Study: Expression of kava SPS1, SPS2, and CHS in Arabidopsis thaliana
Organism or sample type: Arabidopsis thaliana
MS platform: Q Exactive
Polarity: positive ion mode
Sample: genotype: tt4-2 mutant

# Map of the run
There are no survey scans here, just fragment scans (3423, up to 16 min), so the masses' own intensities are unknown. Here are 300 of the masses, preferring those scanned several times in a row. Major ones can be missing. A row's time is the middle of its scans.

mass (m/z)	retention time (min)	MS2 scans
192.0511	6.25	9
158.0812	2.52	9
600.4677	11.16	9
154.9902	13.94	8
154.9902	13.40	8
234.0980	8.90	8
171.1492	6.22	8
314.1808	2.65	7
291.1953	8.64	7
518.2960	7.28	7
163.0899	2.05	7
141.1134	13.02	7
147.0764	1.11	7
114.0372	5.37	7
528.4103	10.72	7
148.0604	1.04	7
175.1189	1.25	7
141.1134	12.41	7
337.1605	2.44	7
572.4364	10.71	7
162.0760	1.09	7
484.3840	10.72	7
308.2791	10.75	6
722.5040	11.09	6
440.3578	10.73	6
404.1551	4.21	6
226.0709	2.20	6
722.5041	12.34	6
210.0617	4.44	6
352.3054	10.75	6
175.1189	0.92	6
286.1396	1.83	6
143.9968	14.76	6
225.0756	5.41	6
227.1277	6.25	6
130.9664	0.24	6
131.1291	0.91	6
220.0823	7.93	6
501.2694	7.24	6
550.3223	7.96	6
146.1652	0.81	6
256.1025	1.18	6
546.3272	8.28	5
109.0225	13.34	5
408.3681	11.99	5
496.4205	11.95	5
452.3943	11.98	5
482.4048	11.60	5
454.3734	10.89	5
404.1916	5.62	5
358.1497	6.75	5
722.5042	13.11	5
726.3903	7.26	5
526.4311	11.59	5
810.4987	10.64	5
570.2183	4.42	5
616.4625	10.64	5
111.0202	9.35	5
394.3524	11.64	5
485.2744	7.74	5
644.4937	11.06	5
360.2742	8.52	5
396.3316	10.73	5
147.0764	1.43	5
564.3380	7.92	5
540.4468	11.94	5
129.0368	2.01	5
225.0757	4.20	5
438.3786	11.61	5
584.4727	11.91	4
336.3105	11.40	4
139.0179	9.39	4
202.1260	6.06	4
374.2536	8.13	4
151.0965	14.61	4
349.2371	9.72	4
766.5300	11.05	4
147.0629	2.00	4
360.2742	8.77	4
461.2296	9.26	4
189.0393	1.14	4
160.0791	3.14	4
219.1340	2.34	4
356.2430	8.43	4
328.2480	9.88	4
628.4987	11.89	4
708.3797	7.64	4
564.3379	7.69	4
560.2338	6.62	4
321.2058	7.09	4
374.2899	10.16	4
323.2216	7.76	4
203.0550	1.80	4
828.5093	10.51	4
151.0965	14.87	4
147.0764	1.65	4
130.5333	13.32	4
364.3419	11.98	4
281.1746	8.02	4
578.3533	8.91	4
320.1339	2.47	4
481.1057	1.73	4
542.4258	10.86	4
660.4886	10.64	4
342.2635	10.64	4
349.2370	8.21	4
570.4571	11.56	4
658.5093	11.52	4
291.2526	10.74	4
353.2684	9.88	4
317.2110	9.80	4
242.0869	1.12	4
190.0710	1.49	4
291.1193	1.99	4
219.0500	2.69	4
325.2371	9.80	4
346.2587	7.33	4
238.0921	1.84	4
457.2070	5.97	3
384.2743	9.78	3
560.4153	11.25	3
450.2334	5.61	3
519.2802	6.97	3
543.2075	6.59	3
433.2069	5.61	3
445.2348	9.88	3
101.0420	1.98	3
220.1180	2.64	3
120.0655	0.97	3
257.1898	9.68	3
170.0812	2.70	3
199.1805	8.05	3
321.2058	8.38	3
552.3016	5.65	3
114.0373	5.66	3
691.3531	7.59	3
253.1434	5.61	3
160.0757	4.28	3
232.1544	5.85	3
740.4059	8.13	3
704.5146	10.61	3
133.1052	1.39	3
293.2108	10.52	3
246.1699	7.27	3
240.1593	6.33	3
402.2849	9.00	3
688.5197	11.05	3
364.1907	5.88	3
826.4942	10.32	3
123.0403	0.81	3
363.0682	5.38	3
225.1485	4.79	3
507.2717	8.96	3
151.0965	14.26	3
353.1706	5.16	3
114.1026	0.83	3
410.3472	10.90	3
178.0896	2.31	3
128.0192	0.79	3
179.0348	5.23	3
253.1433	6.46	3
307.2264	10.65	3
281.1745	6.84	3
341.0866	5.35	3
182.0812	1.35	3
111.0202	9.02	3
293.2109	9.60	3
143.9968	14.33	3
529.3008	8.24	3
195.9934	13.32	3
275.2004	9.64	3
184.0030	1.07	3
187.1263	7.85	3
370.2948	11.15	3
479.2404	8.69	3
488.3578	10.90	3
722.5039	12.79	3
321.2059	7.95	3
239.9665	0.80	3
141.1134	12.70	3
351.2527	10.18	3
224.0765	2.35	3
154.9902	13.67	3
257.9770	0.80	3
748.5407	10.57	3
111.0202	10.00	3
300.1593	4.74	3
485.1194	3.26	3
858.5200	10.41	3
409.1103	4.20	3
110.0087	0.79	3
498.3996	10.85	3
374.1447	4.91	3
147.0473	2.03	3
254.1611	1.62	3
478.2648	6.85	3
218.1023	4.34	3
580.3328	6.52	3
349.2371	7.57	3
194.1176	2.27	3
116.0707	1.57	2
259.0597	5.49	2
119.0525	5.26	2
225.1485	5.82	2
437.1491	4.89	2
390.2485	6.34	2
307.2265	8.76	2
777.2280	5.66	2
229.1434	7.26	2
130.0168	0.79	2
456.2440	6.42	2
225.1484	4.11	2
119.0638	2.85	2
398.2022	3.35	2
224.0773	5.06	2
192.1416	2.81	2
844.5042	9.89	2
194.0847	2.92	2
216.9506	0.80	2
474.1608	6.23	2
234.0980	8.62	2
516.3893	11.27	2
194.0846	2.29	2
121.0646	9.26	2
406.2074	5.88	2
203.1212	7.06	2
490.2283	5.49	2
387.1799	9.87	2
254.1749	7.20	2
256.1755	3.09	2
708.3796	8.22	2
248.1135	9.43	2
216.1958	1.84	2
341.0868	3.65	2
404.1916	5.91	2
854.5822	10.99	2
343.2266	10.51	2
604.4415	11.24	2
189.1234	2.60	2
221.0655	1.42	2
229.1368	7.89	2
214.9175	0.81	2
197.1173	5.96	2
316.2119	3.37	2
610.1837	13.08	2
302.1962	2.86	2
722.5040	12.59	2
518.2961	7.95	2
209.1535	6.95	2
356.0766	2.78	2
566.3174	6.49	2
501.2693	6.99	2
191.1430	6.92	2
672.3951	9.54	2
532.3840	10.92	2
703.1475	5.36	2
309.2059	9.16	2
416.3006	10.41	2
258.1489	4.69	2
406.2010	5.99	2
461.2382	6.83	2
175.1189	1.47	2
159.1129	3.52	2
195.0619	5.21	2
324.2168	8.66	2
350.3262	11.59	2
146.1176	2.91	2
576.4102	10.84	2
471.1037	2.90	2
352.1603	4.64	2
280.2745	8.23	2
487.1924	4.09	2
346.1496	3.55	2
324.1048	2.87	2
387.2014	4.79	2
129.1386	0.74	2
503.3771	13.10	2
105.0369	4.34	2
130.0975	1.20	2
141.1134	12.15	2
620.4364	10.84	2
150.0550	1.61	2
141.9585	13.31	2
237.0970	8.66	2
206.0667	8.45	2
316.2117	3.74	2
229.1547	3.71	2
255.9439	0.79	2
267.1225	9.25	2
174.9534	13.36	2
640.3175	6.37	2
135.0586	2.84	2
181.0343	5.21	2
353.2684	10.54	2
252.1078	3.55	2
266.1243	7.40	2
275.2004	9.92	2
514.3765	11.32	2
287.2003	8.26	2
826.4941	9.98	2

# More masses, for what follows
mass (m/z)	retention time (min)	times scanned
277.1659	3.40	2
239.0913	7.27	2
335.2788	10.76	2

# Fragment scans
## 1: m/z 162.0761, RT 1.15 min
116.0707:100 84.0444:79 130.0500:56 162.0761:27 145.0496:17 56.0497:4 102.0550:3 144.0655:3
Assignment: [M+H]+, C6H11NO4, COC(=O)CCC(N)C(=O)O, Glutamic acid gamma methyl ester [level 2]

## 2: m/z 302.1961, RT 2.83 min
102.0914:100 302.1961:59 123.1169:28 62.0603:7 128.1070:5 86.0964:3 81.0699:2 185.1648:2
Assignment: Peaks explained: 128.1070 C7H14NO+, 123.1169 C9H15+, 102.0914 C5H12NO+, 62.0603 C2H8NO+. Tentatively CC1(C)CC(OC(=O)CCC(=O)O)CC(C)(C)N1CCO (C15H27NO5, [M+H]+). (p = 0.65).
Candidates for C15H27NO5 [M+H]+, with the chance of each: CC1(C)CC(OC(=O)CCC(=O)O)CC(C)(C)N1CCO (0.65) | CC1(C)CC(O)CC(C)(C)N1CCOC(=O)CCC(=O)O (0.05) | CCON1C(C)(C)CC(OC(=O)CCC(=O)O)CC1(C)C (0.04) | CC(O)N1C(C)(C)CC(OC(=O)CCC(=O)O)CC1(C)C (0.03) | something else (0.23)

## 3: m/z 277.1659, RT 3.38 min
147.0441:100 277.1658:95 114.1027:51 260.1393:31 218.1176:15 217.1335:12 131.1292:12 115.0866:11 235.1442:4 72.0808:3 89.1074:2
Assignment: C14H20N4O2, [M+H]+: Coumaroyl agmatine or an isomer (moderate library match). NC(N)=NCCCCNC(=O)C=Cc1ccc(O)cc1. (Phenylpropanoids and polyketides > Cinnamic acids and derivatives)

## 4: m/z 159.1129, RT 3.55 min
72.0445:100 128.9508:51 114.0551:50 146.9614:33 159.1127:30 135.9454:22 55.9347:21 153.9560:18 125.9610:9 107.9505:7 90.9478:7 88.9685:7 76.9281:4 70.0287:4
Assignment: Mass differences fit C2H7N to 114.0551. Fragment formulas: 114.0551 C5H8NO2+, 72.0445 C3H6NO+, 70.0287 C3H4NO+. Tentatively N,N-dimethylmorpholine-4-carboxamide, CN(C)C(=O)N1CCOCC1 (C7H14N2O2, [M+H]+). (p = 0.66).
Candidates for C7H14N2O2 [M+H]+, with the chance of each: N,N-dimethylmorpholine-4-carboxamide, CN(C)C(=O)N1CCOCC1 (0.66) | something else (0.34)

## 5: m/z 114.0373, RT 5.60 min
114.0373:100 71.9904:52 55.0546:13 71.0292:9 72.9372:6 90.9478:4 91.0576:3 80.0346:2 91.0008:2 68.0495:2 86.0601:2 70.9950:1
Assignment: Mass differences fit C3H6 to 71.9904. Tentatively 3-Butenyl isothiocyanate, C=CCCN=C=S (C5H7NS, [M+H]+). (p = 0.62). Class: Isothiocyanates.
Candidates for C5H7NS [M+H]+, with the chance of each: 3-Butenyl isothiocyanate, C=CCCN=C=S (0.62) | 1-isothiocyanato-2-methylprop-1-ene, CC(C)=CN=C=S (0.06) | something else (0.32)

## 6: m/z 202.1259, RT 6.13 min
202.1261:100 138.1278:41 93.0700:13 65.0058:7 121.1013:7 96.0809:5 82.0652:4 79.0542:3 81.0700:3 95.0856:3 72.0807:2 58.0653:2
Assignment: [M+H]+ of 9-methanesulfinylnonanenitrile (C10H19NOS); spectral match. CS(=O)CCCCCCCCC#N. Class: Organosulfur compounds / Sulfoxides.

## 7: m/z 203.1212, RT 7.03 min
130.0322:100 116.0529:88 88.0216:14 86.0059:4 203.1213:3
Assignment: Likely N,N-diethylmorpholine-4-carbothioamide, CCN(CC)C(=S)N1CCOCC1 (C9H18N2OS, [M+H]+). (p = 0.72). Class: Oxazinanes.
Candidates for C9H18N2OS [M+H]+, with the chance of each: N,N-diethylmorpholine-4-carbothioamide, CCN(CC)C(=S)N1CCOCC1 (0.72) | something else (0.28)

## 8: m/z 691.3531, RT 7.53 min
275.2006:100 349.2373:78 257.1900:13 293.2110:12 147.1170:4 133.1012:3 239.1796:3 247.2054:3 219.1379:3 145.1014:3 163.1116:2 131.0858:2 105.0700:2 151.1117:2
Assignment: Fragments: 349.2373 C21H33O4+, 293.2110 C18H29O3+, 275.2006 C18H27O2+, 257.1900 C18H25O+. [M+H]+ of C33H54O15; a weak lead is CCC=CCC1C(=O)C=CC1CCCCCCCC(=O)OC(CO)COC1OC(COC2OC(CO)C(O)C(O)C2O)C(O)C(O)C1O or something close to it. (p = 0.51) Class: Fatty Acyls.

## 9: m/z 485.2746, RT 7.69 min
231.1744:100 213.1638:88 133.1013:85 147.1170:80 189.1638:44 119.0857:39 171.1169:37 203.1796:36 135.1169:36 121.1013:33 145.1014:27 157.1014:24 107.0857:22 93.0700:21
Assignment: A weak lead: MGMG 16:4, C25H40O9, [M+H]+. (p = 0.59)

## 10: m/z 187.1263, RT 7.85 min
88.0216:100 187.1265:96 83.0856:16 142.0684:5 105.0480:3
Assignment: Assigned product ions: 142.0684 C7H12NS+, 88.0216 C3H6NS+, 83.0856 C6H11+. Likely 3-cyclohexyl-1,1-dimethylthiourea, CN(C)C(=S)NC1CCCCC1 (C9H18N2S, [M+H]+). (p = 0.76).
Candidates for C9H18N2S [M+H]+, with the chance of each: 3-cyclohexyl-1,1-dimethylthiourea, CN(C)C(=S)NC1CCCCC1 (0.76) | something else (0.24)

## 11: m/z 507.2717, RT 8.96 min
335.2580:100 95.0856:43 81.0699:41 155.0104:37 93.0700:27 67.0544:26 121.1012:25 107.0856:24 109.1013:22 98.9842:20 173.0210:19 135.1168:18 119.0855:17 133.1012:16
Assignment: Peaks explained: 335.2580 C21H35O3+, 95.0856 C7H11+. Lipid LPG 18:3 (C24H43O9P, [M+H]+); chains and positions are not fixed. (p = 0.90)

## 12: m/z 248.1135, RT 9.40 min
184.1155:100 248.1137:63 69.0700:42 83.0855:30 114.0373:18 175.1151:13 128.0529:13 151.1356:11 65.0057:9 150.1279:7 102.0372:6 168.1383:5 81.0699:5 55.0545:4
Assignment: Peaks explained: 184.1155 C10H18NS+, 114.0373 C5H8NS+, 83.0855 C6H11+, 69.0700 C5H9+. Likely 1-isothiocyanato-9-(methylsulfinyl)nonane, C[S+]([O-])CCCCCCCCCN=C=S (C11H21NOS2, [M+H]+). (p = 0.74). Class: Sulfoxides.
Candidates for C11H21NOS2 [M+H]+, with the chance of each: 1-isothiocyanato-9-(methylsulfinyl)nonane, C[S+]([O-])CCCCCCCCCN=C=S (0.74) | something else (0.26)

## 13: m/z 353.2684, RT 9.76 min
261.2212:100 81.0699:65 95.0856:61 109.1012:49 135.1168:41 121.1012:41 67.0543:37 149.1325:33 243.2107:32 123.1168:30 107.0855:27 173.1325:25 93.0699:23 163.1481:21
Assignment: Peaks explained: 261.2212 C18H29O+, 81.0699 C6H9+. Lipid MG 18:3 (C21H36O4, [M+H]+); chains and positions are not fixed. (p = 0.93)

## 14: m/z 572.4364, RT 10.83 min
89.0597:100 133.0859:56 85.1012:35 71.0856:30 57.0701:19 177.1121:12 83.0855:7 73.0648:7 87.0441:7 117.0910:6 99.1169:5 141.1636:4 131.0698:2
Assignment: Fragment formulas: 133.0859 C6H13O3+, 89.0597 C4H9O2+. [M+NH4]+ of C28H58O10; a weak lead is CCCCCCCCCCOCCOCCOCCOCCOCCOCCOCCOCCOCCO or something close to it. (p = 0.54) Class: Organooxygen compounds.

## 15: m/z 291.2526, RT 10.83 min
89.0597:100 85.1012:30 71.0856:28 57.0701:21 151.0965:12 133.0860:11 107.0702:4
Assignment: Fragments: 151.0965 C6H15O4+, 107.0702 C4H11O3+, 85.1012 C6H13+, 71.0856 C5H11+, 57.0701 C4H9+. [M+H]+ of C16H34O4; a weak lead is 2-[2-(2-decoxyethoxy)ethoxy]ethanol, CCCCCCCCCCOCCOCCOCCO or something close to it. (p = 0.54) Class: Organooxygen compounds.

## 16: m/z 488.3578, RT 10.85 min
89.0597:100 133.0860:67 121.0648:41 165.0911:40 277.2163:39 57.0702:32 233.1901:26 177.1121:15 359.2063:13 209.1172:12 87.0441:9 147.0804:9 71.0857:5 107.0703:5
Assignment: Likely CC(C)(C)CC(C)(C)c1ccc(OCCOCCOCCOCCOCCOCCO)cc1 (C26H46O7, [M+NH4]+). (p = 0.77). Class: Benzene and substituted derivatives.
Candidates for C26H46O7 [M+NH4]+, with the chance of each: CC(C)(C)CC(C)(C)c1ccc(OCCOCCOCCOCCOCCOCCO)cc1 (0.77) | something else (0.23)

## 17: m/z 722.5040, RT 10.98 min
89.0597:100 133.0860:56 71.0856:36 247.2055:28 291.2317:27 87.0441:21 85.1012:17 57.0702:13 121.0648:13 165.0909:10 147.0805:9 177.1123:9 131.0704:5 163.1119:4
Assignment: [M+NH4]+ of C37H68O12; a weak lead is CCCCCCCCCc1ccc(OCCOCCOCCOCCOCCOCCOCCOCCOCCOCCOCCO)cc1 or something close to it. (p = 0.53). Class: Phenol ethers.
Candidates for C37H68O12 [M+NH4]+, with the chance of each: CCCCCCCCCc1ccc(OCCOCCOCCOCCOCCOCCOCCOCCOCCOCCOCCO)cc1 (0.20) | CCCCCCC(C)(C)c1ccc(OCCOCCOCCOCCOCCOCCOCCOCCOCCOCCOCCO)cc1 (0.11) | CCC(C)CCC(CC)c1ccc(OCCOCCOCCOCCOCCOCCOCCOCCOCCOCCOCCO)cc1 (0.06) | something else (0.63)

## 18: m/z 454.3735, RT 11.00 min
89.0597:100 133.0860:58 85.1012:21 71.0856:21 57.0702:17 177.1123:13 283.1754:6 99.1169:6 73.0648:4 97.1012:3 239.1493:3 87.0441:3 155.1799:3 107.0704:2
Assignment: [M+NH4]+ of C23H48O7; a weak lead is CCCCCCCCCCCOCCOCCOCCOCCOCCOCCO or something close to it. (p = 0.67) Class: Organooxygen compounds.

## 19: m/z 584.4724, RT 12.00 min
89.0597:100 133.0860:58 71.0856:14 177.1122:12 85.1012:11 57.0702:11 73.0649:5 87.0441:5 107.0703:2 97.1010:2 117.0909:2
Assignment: Assigned ions: 133.0860 C6H13O3+, 89.0597 C4H9O2+, 71.0856 C5H11+. [M+NH4]+ of C30H62O9; a weak lead is CCCCCCCCCCCCCCOCCOCCOCCOCCOCCOCCOCCOCCO or something close to it. (p = 0.61) Class: Organooxygen compounds.

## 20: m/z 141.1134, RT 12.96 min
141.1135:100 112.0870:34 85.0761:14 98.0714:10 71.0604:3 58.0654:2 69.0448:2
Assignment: Putatively Methenamine (C6H12N4, [M+H]+): C1N2CN3CN1CN(C2)C3. Compound class: Organoheterocyclic compounds / Triazinanes.

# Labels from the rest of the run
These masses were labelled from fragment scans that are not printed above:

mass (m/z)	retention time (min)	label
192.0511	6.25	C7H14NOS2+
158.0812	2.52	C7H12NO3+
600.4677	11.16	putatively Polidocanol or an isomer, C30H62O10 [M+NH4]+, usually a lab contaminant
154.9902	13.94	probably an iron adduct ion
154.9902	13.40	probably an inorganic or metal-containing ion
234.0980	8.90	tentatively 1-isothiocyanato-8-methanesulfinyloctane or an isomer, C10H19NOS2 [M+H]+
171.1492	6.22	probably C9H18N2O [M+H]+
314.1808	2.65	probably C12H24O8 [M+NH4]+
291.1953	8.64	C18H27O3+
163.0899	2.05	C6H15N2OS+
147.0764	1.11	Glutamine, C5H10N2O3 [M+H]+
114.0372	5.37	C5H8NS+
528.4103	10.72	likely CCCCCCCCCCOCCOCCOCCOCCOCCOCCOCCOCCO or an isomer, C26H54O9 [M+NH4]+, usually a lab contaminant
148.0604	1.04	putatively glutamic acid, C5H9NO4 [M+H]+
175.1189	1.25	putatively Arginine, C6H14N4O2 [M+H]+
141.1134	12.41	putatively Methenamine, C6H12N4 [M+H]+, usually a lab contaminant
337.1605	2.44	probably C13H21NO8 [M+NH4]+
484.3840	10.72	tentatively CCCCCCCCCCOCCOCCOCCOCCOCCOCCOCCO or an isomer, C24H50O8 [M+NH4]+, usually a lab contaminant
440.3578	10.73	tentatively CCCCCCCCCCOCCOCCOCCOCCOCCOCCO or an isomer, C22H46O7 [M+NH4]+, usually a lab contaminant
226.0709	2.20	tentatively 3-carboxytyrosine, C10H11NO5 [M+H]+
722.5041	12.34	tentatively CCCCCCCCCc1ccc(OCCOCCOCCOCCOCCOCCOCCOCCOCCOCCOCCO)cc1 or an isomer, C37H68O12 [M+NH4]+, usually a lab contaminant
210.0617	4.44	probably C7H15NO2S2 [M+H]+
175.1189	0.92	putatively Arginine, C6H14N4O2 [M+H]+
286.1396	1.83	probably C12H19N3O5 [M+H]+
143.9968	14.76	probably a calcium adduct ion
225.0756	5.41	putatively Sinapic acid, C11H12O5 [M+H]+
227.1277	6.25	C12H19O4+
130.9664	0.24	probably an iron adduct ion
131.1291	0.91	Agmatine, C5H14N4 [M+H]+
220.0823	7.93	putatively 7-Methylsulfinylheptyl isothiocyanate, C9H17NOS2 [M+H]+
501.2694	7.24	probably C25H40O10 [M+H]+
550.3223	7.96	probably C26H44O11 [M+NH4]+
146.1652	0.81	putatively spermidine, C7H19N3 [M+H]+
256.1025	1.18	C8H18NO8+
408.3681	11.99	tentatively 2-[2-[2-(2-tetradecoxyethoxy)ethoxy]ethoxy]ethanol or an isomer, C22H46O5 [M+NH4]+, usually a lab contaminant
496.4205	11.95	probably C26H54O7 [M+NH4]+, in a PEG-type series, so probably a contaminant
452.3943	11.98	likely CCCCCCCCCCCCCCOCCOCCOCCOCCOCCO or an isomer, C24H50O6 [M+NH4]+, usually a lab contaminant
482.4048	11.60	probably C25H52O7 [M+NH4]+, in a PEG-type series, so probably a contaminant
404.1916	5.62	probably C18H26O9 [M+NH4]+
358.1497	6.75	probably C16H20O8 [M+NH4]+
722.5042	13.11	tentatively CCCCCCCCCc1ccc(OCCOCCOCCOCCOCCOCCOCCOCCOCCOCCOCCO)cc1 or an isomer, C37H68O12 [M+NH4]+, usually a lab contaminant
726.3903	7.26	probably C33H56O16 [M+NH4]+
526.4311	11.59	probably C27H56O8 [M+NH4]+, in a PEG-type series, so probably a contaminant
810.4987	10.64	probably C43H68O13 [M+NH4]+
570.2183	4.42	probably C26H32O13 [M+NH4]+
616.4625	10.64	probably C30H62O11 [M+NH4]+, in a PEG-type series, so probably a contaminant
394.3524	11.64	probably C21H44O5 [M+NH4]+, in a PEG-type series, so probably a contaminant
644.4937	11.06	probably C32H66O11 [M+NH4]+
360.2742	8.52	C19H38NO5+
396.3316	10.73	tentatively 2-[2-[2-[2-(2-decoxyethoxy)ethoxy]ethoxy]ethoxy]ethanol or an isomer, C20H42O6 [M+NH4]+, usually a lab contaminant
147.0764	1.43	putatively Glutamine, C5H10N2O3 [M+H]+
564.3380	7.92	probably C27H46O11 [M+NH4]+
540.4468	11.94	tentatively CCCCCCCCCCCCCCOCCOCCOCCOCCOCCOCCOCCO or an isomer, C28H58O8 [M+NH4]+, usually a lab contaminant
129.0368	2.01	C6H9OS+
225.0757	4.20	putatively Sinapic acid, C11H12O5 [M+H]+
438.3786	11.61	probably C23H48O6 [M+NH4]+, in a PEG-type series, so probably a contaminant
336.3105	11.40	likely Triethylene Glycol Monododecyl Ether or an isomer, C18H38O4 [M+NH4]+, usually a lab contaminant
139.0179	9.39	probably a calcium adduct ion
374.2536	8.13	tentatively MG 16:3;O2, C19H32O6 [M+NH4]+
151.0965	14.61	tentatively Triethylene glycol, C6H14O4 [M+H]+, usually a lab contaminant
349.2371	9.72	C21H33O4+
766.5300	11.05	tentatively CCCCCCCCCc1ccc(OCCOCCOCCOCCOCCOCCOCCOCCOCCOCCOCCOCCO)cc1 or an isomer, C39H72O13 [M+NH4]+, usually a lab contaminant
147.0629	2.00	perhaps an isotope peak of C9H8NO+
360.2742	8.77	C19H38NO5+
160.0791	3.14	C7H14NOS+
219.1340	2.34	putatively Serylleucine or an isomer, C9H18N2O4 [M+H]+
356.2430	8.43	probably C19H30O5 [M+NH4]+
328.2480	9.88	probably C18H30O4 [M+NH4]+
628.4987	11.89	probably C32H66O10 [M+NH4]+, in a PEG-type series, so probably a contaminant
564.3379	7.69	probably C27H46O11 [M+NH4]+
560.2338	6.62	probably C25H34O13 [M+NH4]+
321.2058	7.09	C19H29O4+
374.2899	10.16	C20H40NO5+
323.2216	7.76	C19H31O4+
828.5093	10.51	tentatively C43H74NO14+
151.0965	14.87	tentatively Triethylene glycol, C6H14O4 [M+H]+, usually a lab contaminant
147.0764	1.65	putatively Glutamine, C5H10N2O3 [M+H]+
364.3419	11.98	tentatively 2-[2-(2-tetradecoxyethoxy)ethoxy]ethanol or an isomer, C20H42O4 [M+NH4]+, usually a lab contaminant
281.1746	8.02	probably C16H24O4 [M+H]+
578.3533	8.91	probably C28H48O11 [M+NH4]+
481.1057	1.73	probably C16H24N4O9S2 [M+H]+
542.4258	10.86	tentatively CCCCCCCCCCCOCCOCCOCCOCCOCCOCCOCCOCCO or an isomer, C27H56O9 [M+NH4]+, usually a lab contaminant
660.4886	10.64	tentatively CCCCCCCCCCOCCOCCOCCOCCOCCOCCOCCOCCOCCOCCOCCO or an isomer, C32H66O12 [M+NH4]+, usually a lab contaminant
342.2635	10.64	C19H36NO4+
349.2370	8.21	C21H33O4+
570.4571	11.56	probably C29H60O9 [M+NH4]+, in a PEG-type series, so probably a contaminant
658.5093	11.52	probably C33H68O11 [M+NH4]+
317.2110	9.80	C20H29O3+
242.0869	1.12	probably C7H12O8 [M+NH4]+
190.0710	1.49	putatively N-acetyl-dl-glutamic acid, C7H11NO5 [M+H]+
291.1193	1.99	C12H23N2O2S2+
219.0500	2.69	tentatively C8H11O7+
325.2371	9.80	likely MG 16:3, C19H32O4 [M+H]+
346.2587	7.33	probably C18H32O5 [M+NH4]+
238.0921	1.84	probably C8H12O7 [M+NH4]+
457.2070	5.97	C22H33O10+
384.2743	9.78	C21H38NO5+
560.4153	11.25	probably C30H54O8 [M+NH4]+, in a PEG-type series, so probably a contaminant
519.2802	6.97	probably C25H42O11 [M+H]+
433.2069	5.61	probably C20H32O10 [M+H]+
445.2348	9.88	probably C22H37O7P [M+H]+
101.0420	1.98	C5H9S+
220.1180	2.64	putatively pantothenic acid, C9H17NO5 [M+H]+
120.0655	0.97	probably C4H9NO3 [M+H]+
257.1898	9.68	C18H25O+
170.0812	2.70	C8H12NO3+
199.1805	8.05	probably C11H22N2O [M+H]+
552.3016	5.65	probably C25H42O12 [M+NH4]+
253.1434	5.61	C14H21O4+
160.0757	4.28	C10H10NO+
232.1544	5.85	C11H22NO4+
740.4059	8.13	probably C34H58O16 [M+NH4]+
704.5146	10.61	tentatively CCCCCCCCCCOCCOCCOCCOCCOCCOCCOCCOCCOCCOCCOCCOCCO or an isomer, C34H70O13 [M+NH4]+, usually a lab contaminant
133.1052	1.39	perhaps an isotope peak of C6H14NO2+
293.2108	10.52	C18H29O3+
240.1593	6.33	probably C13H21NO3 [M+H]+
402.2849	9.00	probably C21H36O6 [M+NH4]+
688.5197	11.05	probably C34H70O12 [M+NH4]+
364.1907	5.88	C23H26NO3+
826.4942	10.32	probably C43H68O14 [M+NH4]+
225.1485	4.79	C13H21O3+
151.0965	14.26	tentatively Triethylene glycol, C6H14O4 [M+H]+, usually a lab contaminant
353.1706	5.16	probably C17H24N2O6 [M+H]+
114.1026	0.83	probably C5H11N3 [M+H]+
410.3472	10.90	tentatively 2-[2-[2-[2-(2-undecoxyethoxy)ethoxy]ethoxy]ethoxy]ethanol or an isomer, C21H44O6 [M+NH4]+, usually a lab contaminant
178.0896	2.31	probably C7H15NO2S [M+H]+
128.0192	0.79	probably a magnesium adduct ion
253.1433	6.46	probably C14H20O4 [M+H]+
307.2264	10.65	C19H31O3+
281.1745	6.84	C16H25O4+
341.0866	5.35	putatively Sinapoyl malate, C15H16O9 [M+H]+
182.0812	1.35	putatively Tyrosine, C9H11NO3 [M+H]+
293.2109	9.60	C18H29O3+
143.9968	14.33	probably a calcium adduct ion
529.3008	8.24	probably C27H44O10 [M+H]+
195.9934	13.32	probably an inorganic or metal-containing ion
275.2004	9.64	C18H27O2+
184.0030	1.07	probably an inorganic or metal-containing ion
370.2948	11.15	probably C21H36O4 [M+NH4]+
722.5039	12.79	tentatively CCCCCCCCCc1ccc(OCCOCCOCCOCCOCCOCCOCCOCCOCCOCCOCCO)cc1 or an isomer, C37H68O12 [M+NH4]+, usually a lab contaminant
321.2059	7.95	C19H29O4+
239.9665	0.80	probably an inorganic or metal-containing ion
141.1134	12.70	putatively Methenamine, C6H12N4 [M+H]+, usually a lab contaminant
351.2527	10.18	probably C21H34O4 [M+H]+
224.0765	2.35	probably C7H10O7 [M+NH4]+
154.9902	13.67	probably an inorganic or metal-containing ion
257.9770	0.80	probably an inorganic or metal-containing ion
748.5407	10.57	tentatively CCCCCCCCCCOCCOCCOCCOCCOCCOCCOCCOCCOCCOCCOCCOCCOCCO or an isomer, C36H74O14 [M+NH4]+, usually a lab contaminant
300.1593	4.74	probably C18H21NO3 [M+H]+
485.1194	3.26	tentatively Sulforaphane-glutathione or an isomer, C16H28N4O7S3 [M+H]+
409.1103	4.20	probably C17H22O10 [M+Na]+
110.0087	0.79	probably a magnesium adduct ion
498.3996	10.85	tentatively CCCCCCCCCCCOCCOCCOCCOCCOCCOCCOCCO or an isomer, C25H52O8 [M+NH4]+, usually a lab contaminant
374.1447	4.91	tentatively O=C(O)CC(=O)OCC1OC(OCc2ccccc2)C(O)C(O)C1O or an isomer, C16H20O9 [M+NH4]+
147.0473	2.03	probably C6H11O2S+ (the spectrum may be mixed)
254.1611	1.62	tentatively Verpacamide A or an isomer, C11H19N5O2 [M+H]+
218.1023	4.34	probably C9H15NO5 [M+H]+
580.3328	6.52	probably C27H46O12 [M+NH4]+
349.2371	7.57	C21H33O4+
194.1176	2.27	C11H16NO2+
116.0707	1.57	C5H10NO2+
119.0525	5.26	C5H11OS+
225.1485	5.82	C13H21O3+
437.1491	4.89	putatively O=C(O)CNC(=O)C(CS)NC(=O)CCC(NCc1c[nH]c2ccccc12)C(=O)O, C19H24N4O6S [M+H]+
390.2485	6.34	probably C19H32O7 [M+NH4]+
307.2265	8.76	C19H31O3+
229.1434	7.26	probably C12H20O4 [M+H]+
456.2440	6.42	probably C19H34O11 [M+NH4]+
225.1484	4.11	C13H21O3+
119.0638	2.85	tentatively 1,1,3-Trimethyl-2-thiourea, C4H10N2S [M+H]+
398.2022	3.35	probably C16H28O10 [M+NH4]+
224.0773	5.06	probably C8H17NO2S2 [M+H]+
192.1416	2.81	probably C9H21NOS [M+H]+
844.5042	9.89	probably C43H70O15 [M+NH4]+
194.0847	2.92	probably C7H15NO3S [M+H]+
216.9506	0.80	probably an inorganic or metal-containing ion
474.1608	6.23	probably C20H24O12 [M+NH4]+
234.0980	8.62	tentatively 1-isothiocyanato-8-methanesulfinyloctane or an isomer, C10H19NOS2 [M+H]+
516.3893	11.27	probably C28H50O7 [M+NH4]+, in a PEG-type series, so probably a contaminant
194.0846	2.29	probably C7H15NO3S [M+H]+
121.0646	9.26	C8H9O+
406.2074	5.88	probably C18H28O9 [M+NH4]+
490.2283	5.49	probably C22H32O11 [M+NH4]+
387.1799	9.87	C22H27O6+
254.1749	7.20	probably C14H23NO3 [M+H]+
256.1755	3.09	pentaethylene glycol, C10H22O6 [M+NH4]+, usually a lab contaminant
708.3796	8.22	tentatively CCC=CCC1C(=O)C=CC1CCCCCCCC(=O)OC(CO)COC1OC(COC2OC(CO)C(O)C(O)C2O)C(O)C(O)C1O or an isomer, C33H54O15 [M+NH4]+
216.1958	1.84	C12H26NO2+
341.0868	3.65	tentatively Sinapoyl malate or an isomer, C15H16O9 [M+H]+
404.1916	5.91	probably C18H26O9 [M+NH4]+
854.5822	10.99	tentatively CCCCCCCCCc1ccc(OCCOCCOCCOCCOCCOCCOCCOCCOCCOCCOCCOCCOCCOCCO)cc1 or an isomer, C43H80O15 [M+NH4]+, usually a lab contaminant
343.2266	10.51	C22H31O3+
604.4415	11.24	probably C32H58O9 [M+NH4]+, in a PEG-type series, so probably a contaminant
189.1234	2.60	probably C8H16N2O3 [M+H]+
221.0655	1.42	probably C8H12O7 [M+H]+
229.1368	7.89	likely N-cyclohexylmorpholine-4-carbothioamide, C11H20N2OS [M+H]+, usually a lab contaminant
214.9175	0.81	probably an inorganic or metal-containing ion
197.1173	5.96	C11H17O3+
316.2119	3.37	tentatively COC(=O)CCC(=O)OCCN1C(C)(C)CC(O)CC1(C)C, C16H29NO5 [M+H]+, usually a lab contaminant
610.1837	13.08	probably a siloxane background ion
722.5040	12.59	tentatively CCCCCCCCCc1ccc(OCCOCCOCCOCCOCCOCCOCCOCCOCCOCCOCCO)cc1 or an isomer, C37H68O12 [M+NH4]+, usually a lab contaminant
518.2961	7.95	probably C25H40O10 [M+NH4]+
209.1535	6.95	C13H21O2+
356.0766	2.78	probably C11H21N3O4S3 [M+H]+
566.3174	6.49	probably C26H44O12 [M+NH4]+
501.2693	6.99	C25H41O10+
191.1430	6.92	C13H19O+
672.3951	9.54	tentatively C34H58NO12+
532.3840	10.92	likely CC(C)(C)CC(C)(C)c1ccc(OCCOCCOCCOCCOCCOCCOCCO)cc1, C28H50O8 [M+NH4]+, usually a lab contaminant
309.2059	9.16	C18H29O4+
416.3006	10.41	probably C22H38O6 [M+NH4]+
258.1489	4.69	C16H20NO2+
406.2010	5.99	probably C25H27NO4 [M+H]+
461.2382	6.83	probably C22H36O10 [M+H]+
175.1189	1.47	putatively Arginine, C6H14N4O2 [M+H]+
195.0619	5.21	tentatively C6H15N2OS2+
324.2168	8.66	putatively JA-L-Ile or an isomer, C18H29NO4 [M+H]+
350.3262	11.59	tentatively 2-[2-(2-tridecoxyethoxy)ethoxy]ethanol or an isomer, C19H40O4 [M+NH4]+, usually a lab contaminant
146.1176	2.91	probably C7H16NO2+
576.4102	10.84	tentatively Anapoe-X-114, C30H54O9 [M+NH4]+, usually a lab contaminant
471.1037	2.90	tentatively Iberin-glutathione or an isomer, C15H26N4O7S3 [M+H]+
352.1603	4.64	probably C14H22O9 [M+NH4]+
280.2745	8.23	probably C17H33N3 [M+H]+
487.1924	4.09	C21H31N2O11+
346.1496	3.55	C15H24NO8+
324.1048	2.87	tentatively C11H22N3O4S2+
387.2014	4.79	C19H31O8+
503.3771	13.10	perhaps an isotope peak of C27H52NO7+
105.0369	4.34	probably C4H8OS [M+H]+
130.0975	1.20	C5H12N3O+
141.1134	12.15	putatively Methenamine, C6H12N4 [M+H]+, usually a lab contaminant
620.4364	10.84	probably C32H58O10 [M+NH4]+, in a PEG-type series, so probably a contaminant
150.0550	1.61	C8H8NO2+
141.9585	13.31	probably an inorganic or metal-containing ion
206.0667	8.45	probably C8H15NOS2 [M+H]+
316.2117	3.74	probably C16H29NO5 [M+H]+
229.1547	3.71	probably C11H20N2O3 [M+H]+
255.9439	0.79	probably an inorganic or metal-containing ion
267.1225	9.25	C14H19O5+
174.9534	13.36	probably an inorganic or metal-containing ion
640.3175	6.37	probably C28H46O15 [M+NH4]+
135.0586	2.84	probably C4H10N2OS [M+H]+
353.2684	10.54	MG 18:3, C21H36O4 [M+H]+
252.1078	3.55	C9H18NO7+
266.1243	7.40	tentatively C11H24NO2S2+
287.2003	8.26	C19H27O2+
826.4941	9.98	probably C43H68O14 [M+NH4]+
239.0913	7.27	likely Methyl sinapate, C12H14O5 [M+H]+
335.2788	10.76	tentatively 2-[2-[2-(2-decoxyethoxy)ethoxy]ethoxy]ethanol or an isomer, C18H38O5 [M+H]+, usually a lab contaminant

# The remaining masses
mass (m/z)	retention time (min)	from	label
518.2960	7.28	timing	probably [M+NH4]+ of the molecule that gives 501.2694 (C25H40O10)
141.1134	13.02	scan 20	putatively Methenamine, C6H12N4 [M+H]+, usually a lab contaminant
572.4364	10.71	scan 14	tentatively CCCCCCCCCCOCCOCCOCCOCCOCCOCCOCCOCCOCCO or an isomer, C28H58O10 [M+NH4]+, usually a lab contaminant
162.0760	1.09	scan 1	putatively Glutamic acid gamma methyl ester, C6H11NO4 [M+H]+
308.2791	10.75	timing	probably [M+NH4]+ of the molecule that gives 291.2526 (tentatively 2-[2-(2-decoxyethoxy)ethoxy]ethanol or an isomer), usually a lab contaminant
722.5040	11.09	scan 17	tentatively CCCCCCCCCc1ccc(OCCOCCOCCOCCOCCOCCOCCOCCOCCOCCOCCO)cc1 or an isomer, C37H68O12 [M+NH4]+, usually a lab contaminant
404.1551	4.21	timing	probably [M+NH4]+ of the molecule that gives 409.1103 (C17H22O10)
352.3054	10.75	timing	probably [M+NH4]+ of the molecule that gives 335.2788 (C18H38O5), usually a lab contaminant
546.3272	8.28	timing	probably [M+NH4]+ of the molecule that gives 529.3008 (C27H44O10)
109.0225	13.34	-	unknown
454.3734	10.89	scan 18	tentatively CCCCCCCCCCCOCCOCCOCCOCCOCCOCCO or an isomer, C23H48O7 [M+NH4]+, usually a lab contaminant
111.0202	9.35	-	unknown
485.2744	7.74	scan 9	tentatively MGMG 16:4, C25H40O9 [M+H]+
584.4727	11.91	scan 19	tentatively CCCCCCCCCCCCCCOCCOCCOCCOCCOCCOCCOCCOCCO or an isomer, C30H62O9 [M+NH4]+, usually a lab contaminant
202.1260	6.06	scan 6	putatively 9-methanesulfinylnonanenitrile, C10H19NOS [M+H]+
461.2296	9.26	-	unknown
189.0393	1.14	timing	probably [M+H-2H2O]+ of the molecule that gives 242.0869 (C7H12O8)
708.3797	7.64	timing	probably [M+NH4]+ of the molecule that gives 691.3531 (C33H54O15)
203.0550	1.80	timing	probably [M+H-H2O]+ of the molecule that gives 238.0921 (C8H12O7)
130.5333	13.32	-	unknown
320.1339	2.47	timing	probably [M+H]+ of the molecule that gives 337.1605 (C13H21NO8)
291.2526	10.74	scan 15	tentatively 2-[2-(2-decoxyethoxy)ethoxy]ethanol or an isomer, C16H34O4 [M+H]+, usually a lab contaminant
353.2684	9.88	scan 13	MG 18:3, C21H36O4 [M+H]+
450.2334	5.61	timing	probably [M+NH4]+ of the molecule that gives 433.2069 (C20H32O10)
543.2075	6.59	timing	probably [M+H]+ of the molecule that gives 560.2338 (C25H34O13)
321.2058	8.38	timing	probably [M+H-H2O]+ of the molecule that gives 356.2430 (C19H30O5)
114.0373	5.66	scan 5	tentatively 3-Butenyl isothiocyanate, C5H7NS [M+H]+
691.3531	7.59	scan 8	tentatively CCC=CCC1C(=O)C=CC1CCCCCCCC(=O)OC(CO)COC1OC(COC2OC(CO)C(O)C(O)C2O)C(O)C(O)C1O or an isomer, C33H54O15 [M+H]+
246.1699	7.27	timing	probably [M+NH4]+ of the molecule that gives 229.1434 (C12H20O4)
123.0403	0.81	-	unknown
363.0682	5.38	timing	probably [M+Na]+ of the molecule that gives 341.0866 (putatively Sinapoyl malate)
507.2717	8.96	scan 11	LPG 18:3, C24H43O9P [M+H]+
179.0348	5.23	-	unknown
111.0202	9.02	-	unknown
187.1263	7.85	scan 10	likely 3-cyclohexyl-1,1-dimethylthiourea, C9H18N2S [M+H]+
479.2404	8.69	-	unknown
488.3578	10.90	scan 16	likely CC(C)(C)CC(C)(C)c1ccc(OCCOCCOCCOCCOCCOCCO)cc1, C26H46O7 [M+NH4]+, usually a lab contaminant
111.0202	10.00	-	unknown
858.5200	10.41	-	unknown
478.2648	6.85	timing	probably [M+NH4]+ of the molecule that gives 461.2382 (C22H36O10)
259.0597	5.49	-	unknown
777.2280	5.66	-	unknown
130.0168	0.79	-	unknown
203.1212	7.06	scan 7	likely N,N-diethylmorpholine-4-carbothioamide, C9H18N2OS [M+H]+, usually a lab contaminant
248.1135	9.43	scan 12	likely 1-isothiocyanato-9-(methylsulfinyl)nonane, C11H21NOS2 [M+H]+
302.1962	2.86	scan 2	tentatively CC1(C)CC(OC(=O)CCC(=O)O)CC(C)(C)N1CCO, C15H27NO5 [M+H]+, usually a lab contaminant
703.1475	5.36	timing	probably [2M+Na]+ of the molecule that gives 341.0866 (putatively Sinapoyl malate)
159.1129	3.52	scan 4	tentatively N,N-dimethylmorpholine-4-carboxamide, C7H14N2O2 [M+H]+
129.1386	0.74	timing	probably [M+H-NH3]+ of the molecule that gives 146.1652 (putatively spermidine)
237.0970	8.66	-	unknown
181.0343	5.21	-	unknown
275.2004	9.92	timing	probably [M+H-2H2O]+ of the molecule that gives 328.2480 (C18H30O4)
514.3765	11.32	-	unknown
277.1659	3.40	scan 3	tentatively Coumaroyl agmatine or an isomer, C14H20N4O2 [M+H]+

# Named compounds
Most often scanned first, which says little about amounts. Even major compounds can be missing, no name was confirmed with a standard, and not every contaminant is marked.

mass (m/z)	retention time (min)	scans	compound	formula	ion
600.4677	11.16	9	putatively Polidocanol or an isomer, usually a lab contaminant	C30H62O10	[M+NH4]+
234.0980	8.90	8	tentatively 1-isothiocyanato-8-methanesulfinyloctane or an isomer	C10H19NOS2	[M+H]+
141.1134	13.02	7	putatively Methenamine, usually a lab contaminant	C6H12N4	[M+H]+
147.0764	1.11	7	Glutamine	C5H10N2O3	[M+H]+
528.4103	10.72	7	likely CCCCCCCCCCOCCOCCOCCOCCOCCOCCOCCOCCO or an isomer, usually a lab contaminant	C26H54O9	[M+NH4]+
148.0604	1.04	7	putatively glutamic acid	C5H9NO4	[M+H]+
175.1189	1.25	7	putatively Arginine	C6H14N4O2	[M+H]+
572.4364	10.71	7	tentatively CCCCCCCCCCOCCOCCOCCOCCOCCOCCOCCOCCOCCO or an isomer, usually a lab contaminant	C28H58O10	[M+NH4]+
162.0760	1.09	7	putatively Glutamic acid gamma methyl ester	C6H11NO4	[M+H]+
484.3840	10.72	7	tentatively CCCCCCCCCCOCCOCCOCCOCCOCCOCCOCCO or an isomer, usually a lab contaminant	C24H50O8	[M+NH4]+
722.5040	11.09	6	tentatively CCCCCCCCCc1ccc(OCCOCCOCCOCCOCCOCCOCCOCCOCCOCCOCCO)cc1 or an isomer, usually a lab contaminant	C37H68O12	[M+NH4]+
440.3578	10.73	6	tentatively CCCCCCCCCCOCCOCCOCCOCCOCCOCCO or an isomer, usually a lab contaminant	C22H46O7	[M+NH4]+
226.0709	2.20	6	tentatively 3-carboxytyrosine	C10H11NO5	[M+H]+
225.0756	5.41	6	putatively Sinapic acid	C11H12O5	[M+H]+
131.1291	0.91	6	Agmatine	C5H14N4	[M+H]+
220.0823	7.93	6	putatively 7-Methylsulfinylheptyl isothiocyanate	C9H17NOS2	[M+H]+
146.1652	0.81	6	putatively spermidine	C7H19N3	[M+H]+
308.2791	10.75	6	tentatively 2-[2-(2-decoxyethoxy)ethoxy]ethanol or an isomer, usually a lab contaminant	C16H34O4	probably [M+NH4]+
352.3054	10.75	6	tentatively 2-[2-[2-(2-decoxyethoxy)ethoxy]ethoxy]ethanol or an isomer, usually a lab contaminant	C18H38O5	probably [M+NH4]+
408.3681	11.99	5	tentatively 2-[2-[2-(2-tetradecoxyethoxy)ethoxy]ethoxy]ethanol or an isomer, usually a lab contaminant	C22H46O5	[M+NH4]+
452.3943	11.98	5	likely CCCCCCCCCCCCCCOCCOCCOCCOCCOCCO or an isomer, usually a lab contaminant	C24H50O6	[M+NH4]+
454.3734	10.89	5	tentatively CCCCCCCCCCCOCCOCCOCCOCCOCCOCCO or an isomer, usually a lab contaminant	C23H48O7	[M+NH4]+
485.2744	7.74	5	tentatively MGMG 16:4	C25H40O9	[M+H]+
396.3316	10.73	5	tentatively 2-[2-[2-[2-(2-decoxyethoxy)ethoxy]ethoxy]ethoxy]ethanol or an isomer, usually a lab contaminant	C20H42O6	[M+NH4]+
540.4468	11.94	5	tentatively CCCCCCCCCCCCCCOCCOCCOCCOCCOCCOCCOCCO or an isomer, usually a lab contaminant	C28H58O8	[M+NH4]+
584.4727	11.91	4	tentatively CCCCCCCCCCCCCCOCCOCCOCCOCCOCCOCCOCCOCCO or an isomer, usually a lab contaminant	C30H62O9	[M+NH4]+
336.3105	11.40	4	likely Triethylene Glycol Monododecyl Ether or an isomer, usually a lab contaminant	C18H38O4	[M+NH4]+
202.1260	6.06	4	putatively 9-methanesulfinylnonanenitrile	C10H19NOS	[M+H]+
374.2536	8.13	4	tentatively MG 16:3;O2	C19H32O6	[M+NH4]+
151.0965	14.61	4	tentatively Triethylene glycol, usually a lab contaminant	C6H14O4	[M+H]+
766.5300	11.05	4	tentatively CCCCCCCCCc1ccc(OCCOCCOCCOCCOCCOCCOCCOCCOCCOCCOCCOCCO)cc1 or an isomer, usually a lab contaminant	C39H72O13	[M+NH4]+
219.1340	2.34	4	putatively Serylleucine or an isomer	C9H18N2O4	[M+H]+
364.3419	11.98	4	tentatively 2-[2-(2-tetradecoxyethoxy)ethoxy]ethanol or an isomer, usually a lab contaminant	C20H42O4	[M+NH4]+
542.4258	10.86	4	tentatively CCCCCCCCCCCOCCOCCOCCOCCOCCOCCOCCOCCO or an isomer, usually a lab contaminant	C27H56O9	[M+NH4]+
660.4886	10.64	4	tentatively CCCCCCCCCCOCCOCCOCCOCCOCCOCCOCCOCCOCCOCCOCCO or an isomer, usually a lab contaminant	C32H66O12	[M+NH4]+
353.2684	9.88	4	MG 18:3	C21H36O4	[M+H]+
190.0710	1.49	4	putatively N-acetyl-dl-glutamic acid	C7H11NO5	[M+H]+
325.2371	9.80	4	likely MG 16:3	C19H32O4	[M+H]+
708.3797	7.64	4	tentatively CCC=CCC1C(=O)C=CC1CCCCCCCC(=O)OC(CO)COC1OC(COC2OC(CO)C(O)C(O)C2O)C(O)C(O)C1O or an isomer	C33H54O15	probably [M+NH4]+
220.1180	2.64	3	putatively pantothenic acid	C9H17NO5	[M+H]+
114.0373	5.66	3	tentatively 3-Butenyl isothiocyanate	C5H7NS	[M+H]+
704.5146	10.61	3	tentatively CCCCCCCCCCOCCOCCOCCOCCOCCOCCOCCOCCOCCOCCOCCOCCO or an isomer, usually a lab contaminant	C34H70O13	[M+NH4]+
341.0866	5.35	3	putatively Sinapoyl malate	C15H16O9	[M+H]+
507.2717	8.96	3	LPG 18:3	C24H43O9P	[M+H]+
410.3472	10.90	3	tentatively 2-[2-[2-[2-(2-undecoxyethoxy)ethoxy]ethoxy]ethoxy]ethanol or an isomer, usually a lab contaminant	C21H44O6	[M+NH4]+
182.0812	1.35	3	putatively Tyrosine	C9H11NO3	[M+H]+
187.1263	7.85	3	likely 3-cyclohexyl-1,1-dimethylthiourea	C9H18N2S	[M+H]+
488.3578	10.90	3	likely CC(C)(C)CC(C)(C)c1ccc(OCCOCCOCCOCCOCCOCCO)cc1, usually a lab contaminant	C26H46O7	[M+NH4]+
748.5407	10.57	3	tentatively CCCCCCCCCCOCCOCCOCCOCCOCCOCCOCCOCCOCCOCCOCCOCCOCCO or an isomer, usually a lab contaminant	C36H74O14	[M+NH4]+
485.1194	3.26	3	tentatively Sulforaphane-glutathione or an isomer	C16H28N4O7S3	[M+H]+
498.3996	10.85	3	tentatively CCCCCCCCCCCOCCOCCOCCOCCOCCOCCOCCO or an isomer, usually a lab contaminant	C25H52O8	[M+NH4]+
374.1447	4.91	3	tentatively O=C(O)CC(=O)OCC1OC(OCc2ccccc2)C(O)C(O)C1O or an isomer	C16H20O9	[M+NH4]+
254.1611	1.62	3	tentatively Verpacamide A or an isomer	C11H19N5O2	[M+H]+
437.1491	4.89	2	putatively O=C(O)CNC(=O)C(CS)NC(=O)CCC(NCc1c[nH]c2ccccc12)C(=O)O	C19H24N4O6S	[M+H]+
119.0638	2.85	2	tentatively 1,1,3-Trimethyl-2-thiourea	C4H10N2S	[M+H]+
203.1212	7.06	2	likely N,N-diethylmorpholine-4-carbothioamide, usually a lab contaminant	C9H18N2OS	[M+H]+
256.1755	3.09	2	pentaethylene glycol, usually a lab contaminant	C10H22O6	[M+NH4]+
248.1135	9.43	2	likely 1-isothiocyanato-9-(methylsulfinyl)nonane	C11H21NOS2	[M+H]+
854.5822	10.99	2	tentatively CCCCCCCCCc1ccc(OCCOCCOCCOCCOCCOCCOCCOCCOCCOCCOCCOCCOCCOCCO)cc1 or an isomer, usually a lab contaminant	C43H80O15	[M+NH4]+
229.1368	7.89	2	likely N-cyclohexylmorpholine-4-carbothioamide, usually a lab contaminant	C11H20N2OS	[M+H]+
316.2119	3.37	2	tentatively COC(=O)CCC(=O)OCCN1C(C)(C)CC(O)CC1(C)C, usually a lab contaminant	C16H29NO5	[M+H]+
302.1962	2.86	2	tentatively CC1(C)CC(OC(=O)CCC(=O)O)CC(C)(C)N1CCO, usually a lab contaminant	C15H27NO5	[M+H]+
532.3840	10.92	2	likely CC(C)(C)CC(C)(C)c1ccc(OCCOCCOCCOCCOCCOCCOCCO)cc1, usually a lab contaminant	C28H50O8	[M+NH4]+
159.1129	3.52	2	tentatively N,N-dimethylmorpholine-4-carboxamide	C7H14N2O2	[M+H]+
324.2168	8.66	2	putatively JA-L-Ile or an isomer	C18H29NO4	[M+H]+
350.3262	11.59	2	tentatively 2-[2-(2-tridecoxyethoxy)ethoxy]ethanol or an isomer, usually a lab contaminant	C19H40O4	[M+NH4]+
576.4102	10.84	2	tentatively Anapoe-X-114, usually a lab contaminant	C30H54O9	[M+NH4]+
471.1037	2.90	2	tentatively Iberin-glutathione or an isomer	C15H26N4O7S3	[M+H]+
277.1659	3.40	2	tentatively Coumaroyl agmatine or an isomer	C14H20N4O2	[M+H]+
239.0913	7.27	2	likely Methyl sinapate	C12H14O5	[M+H]+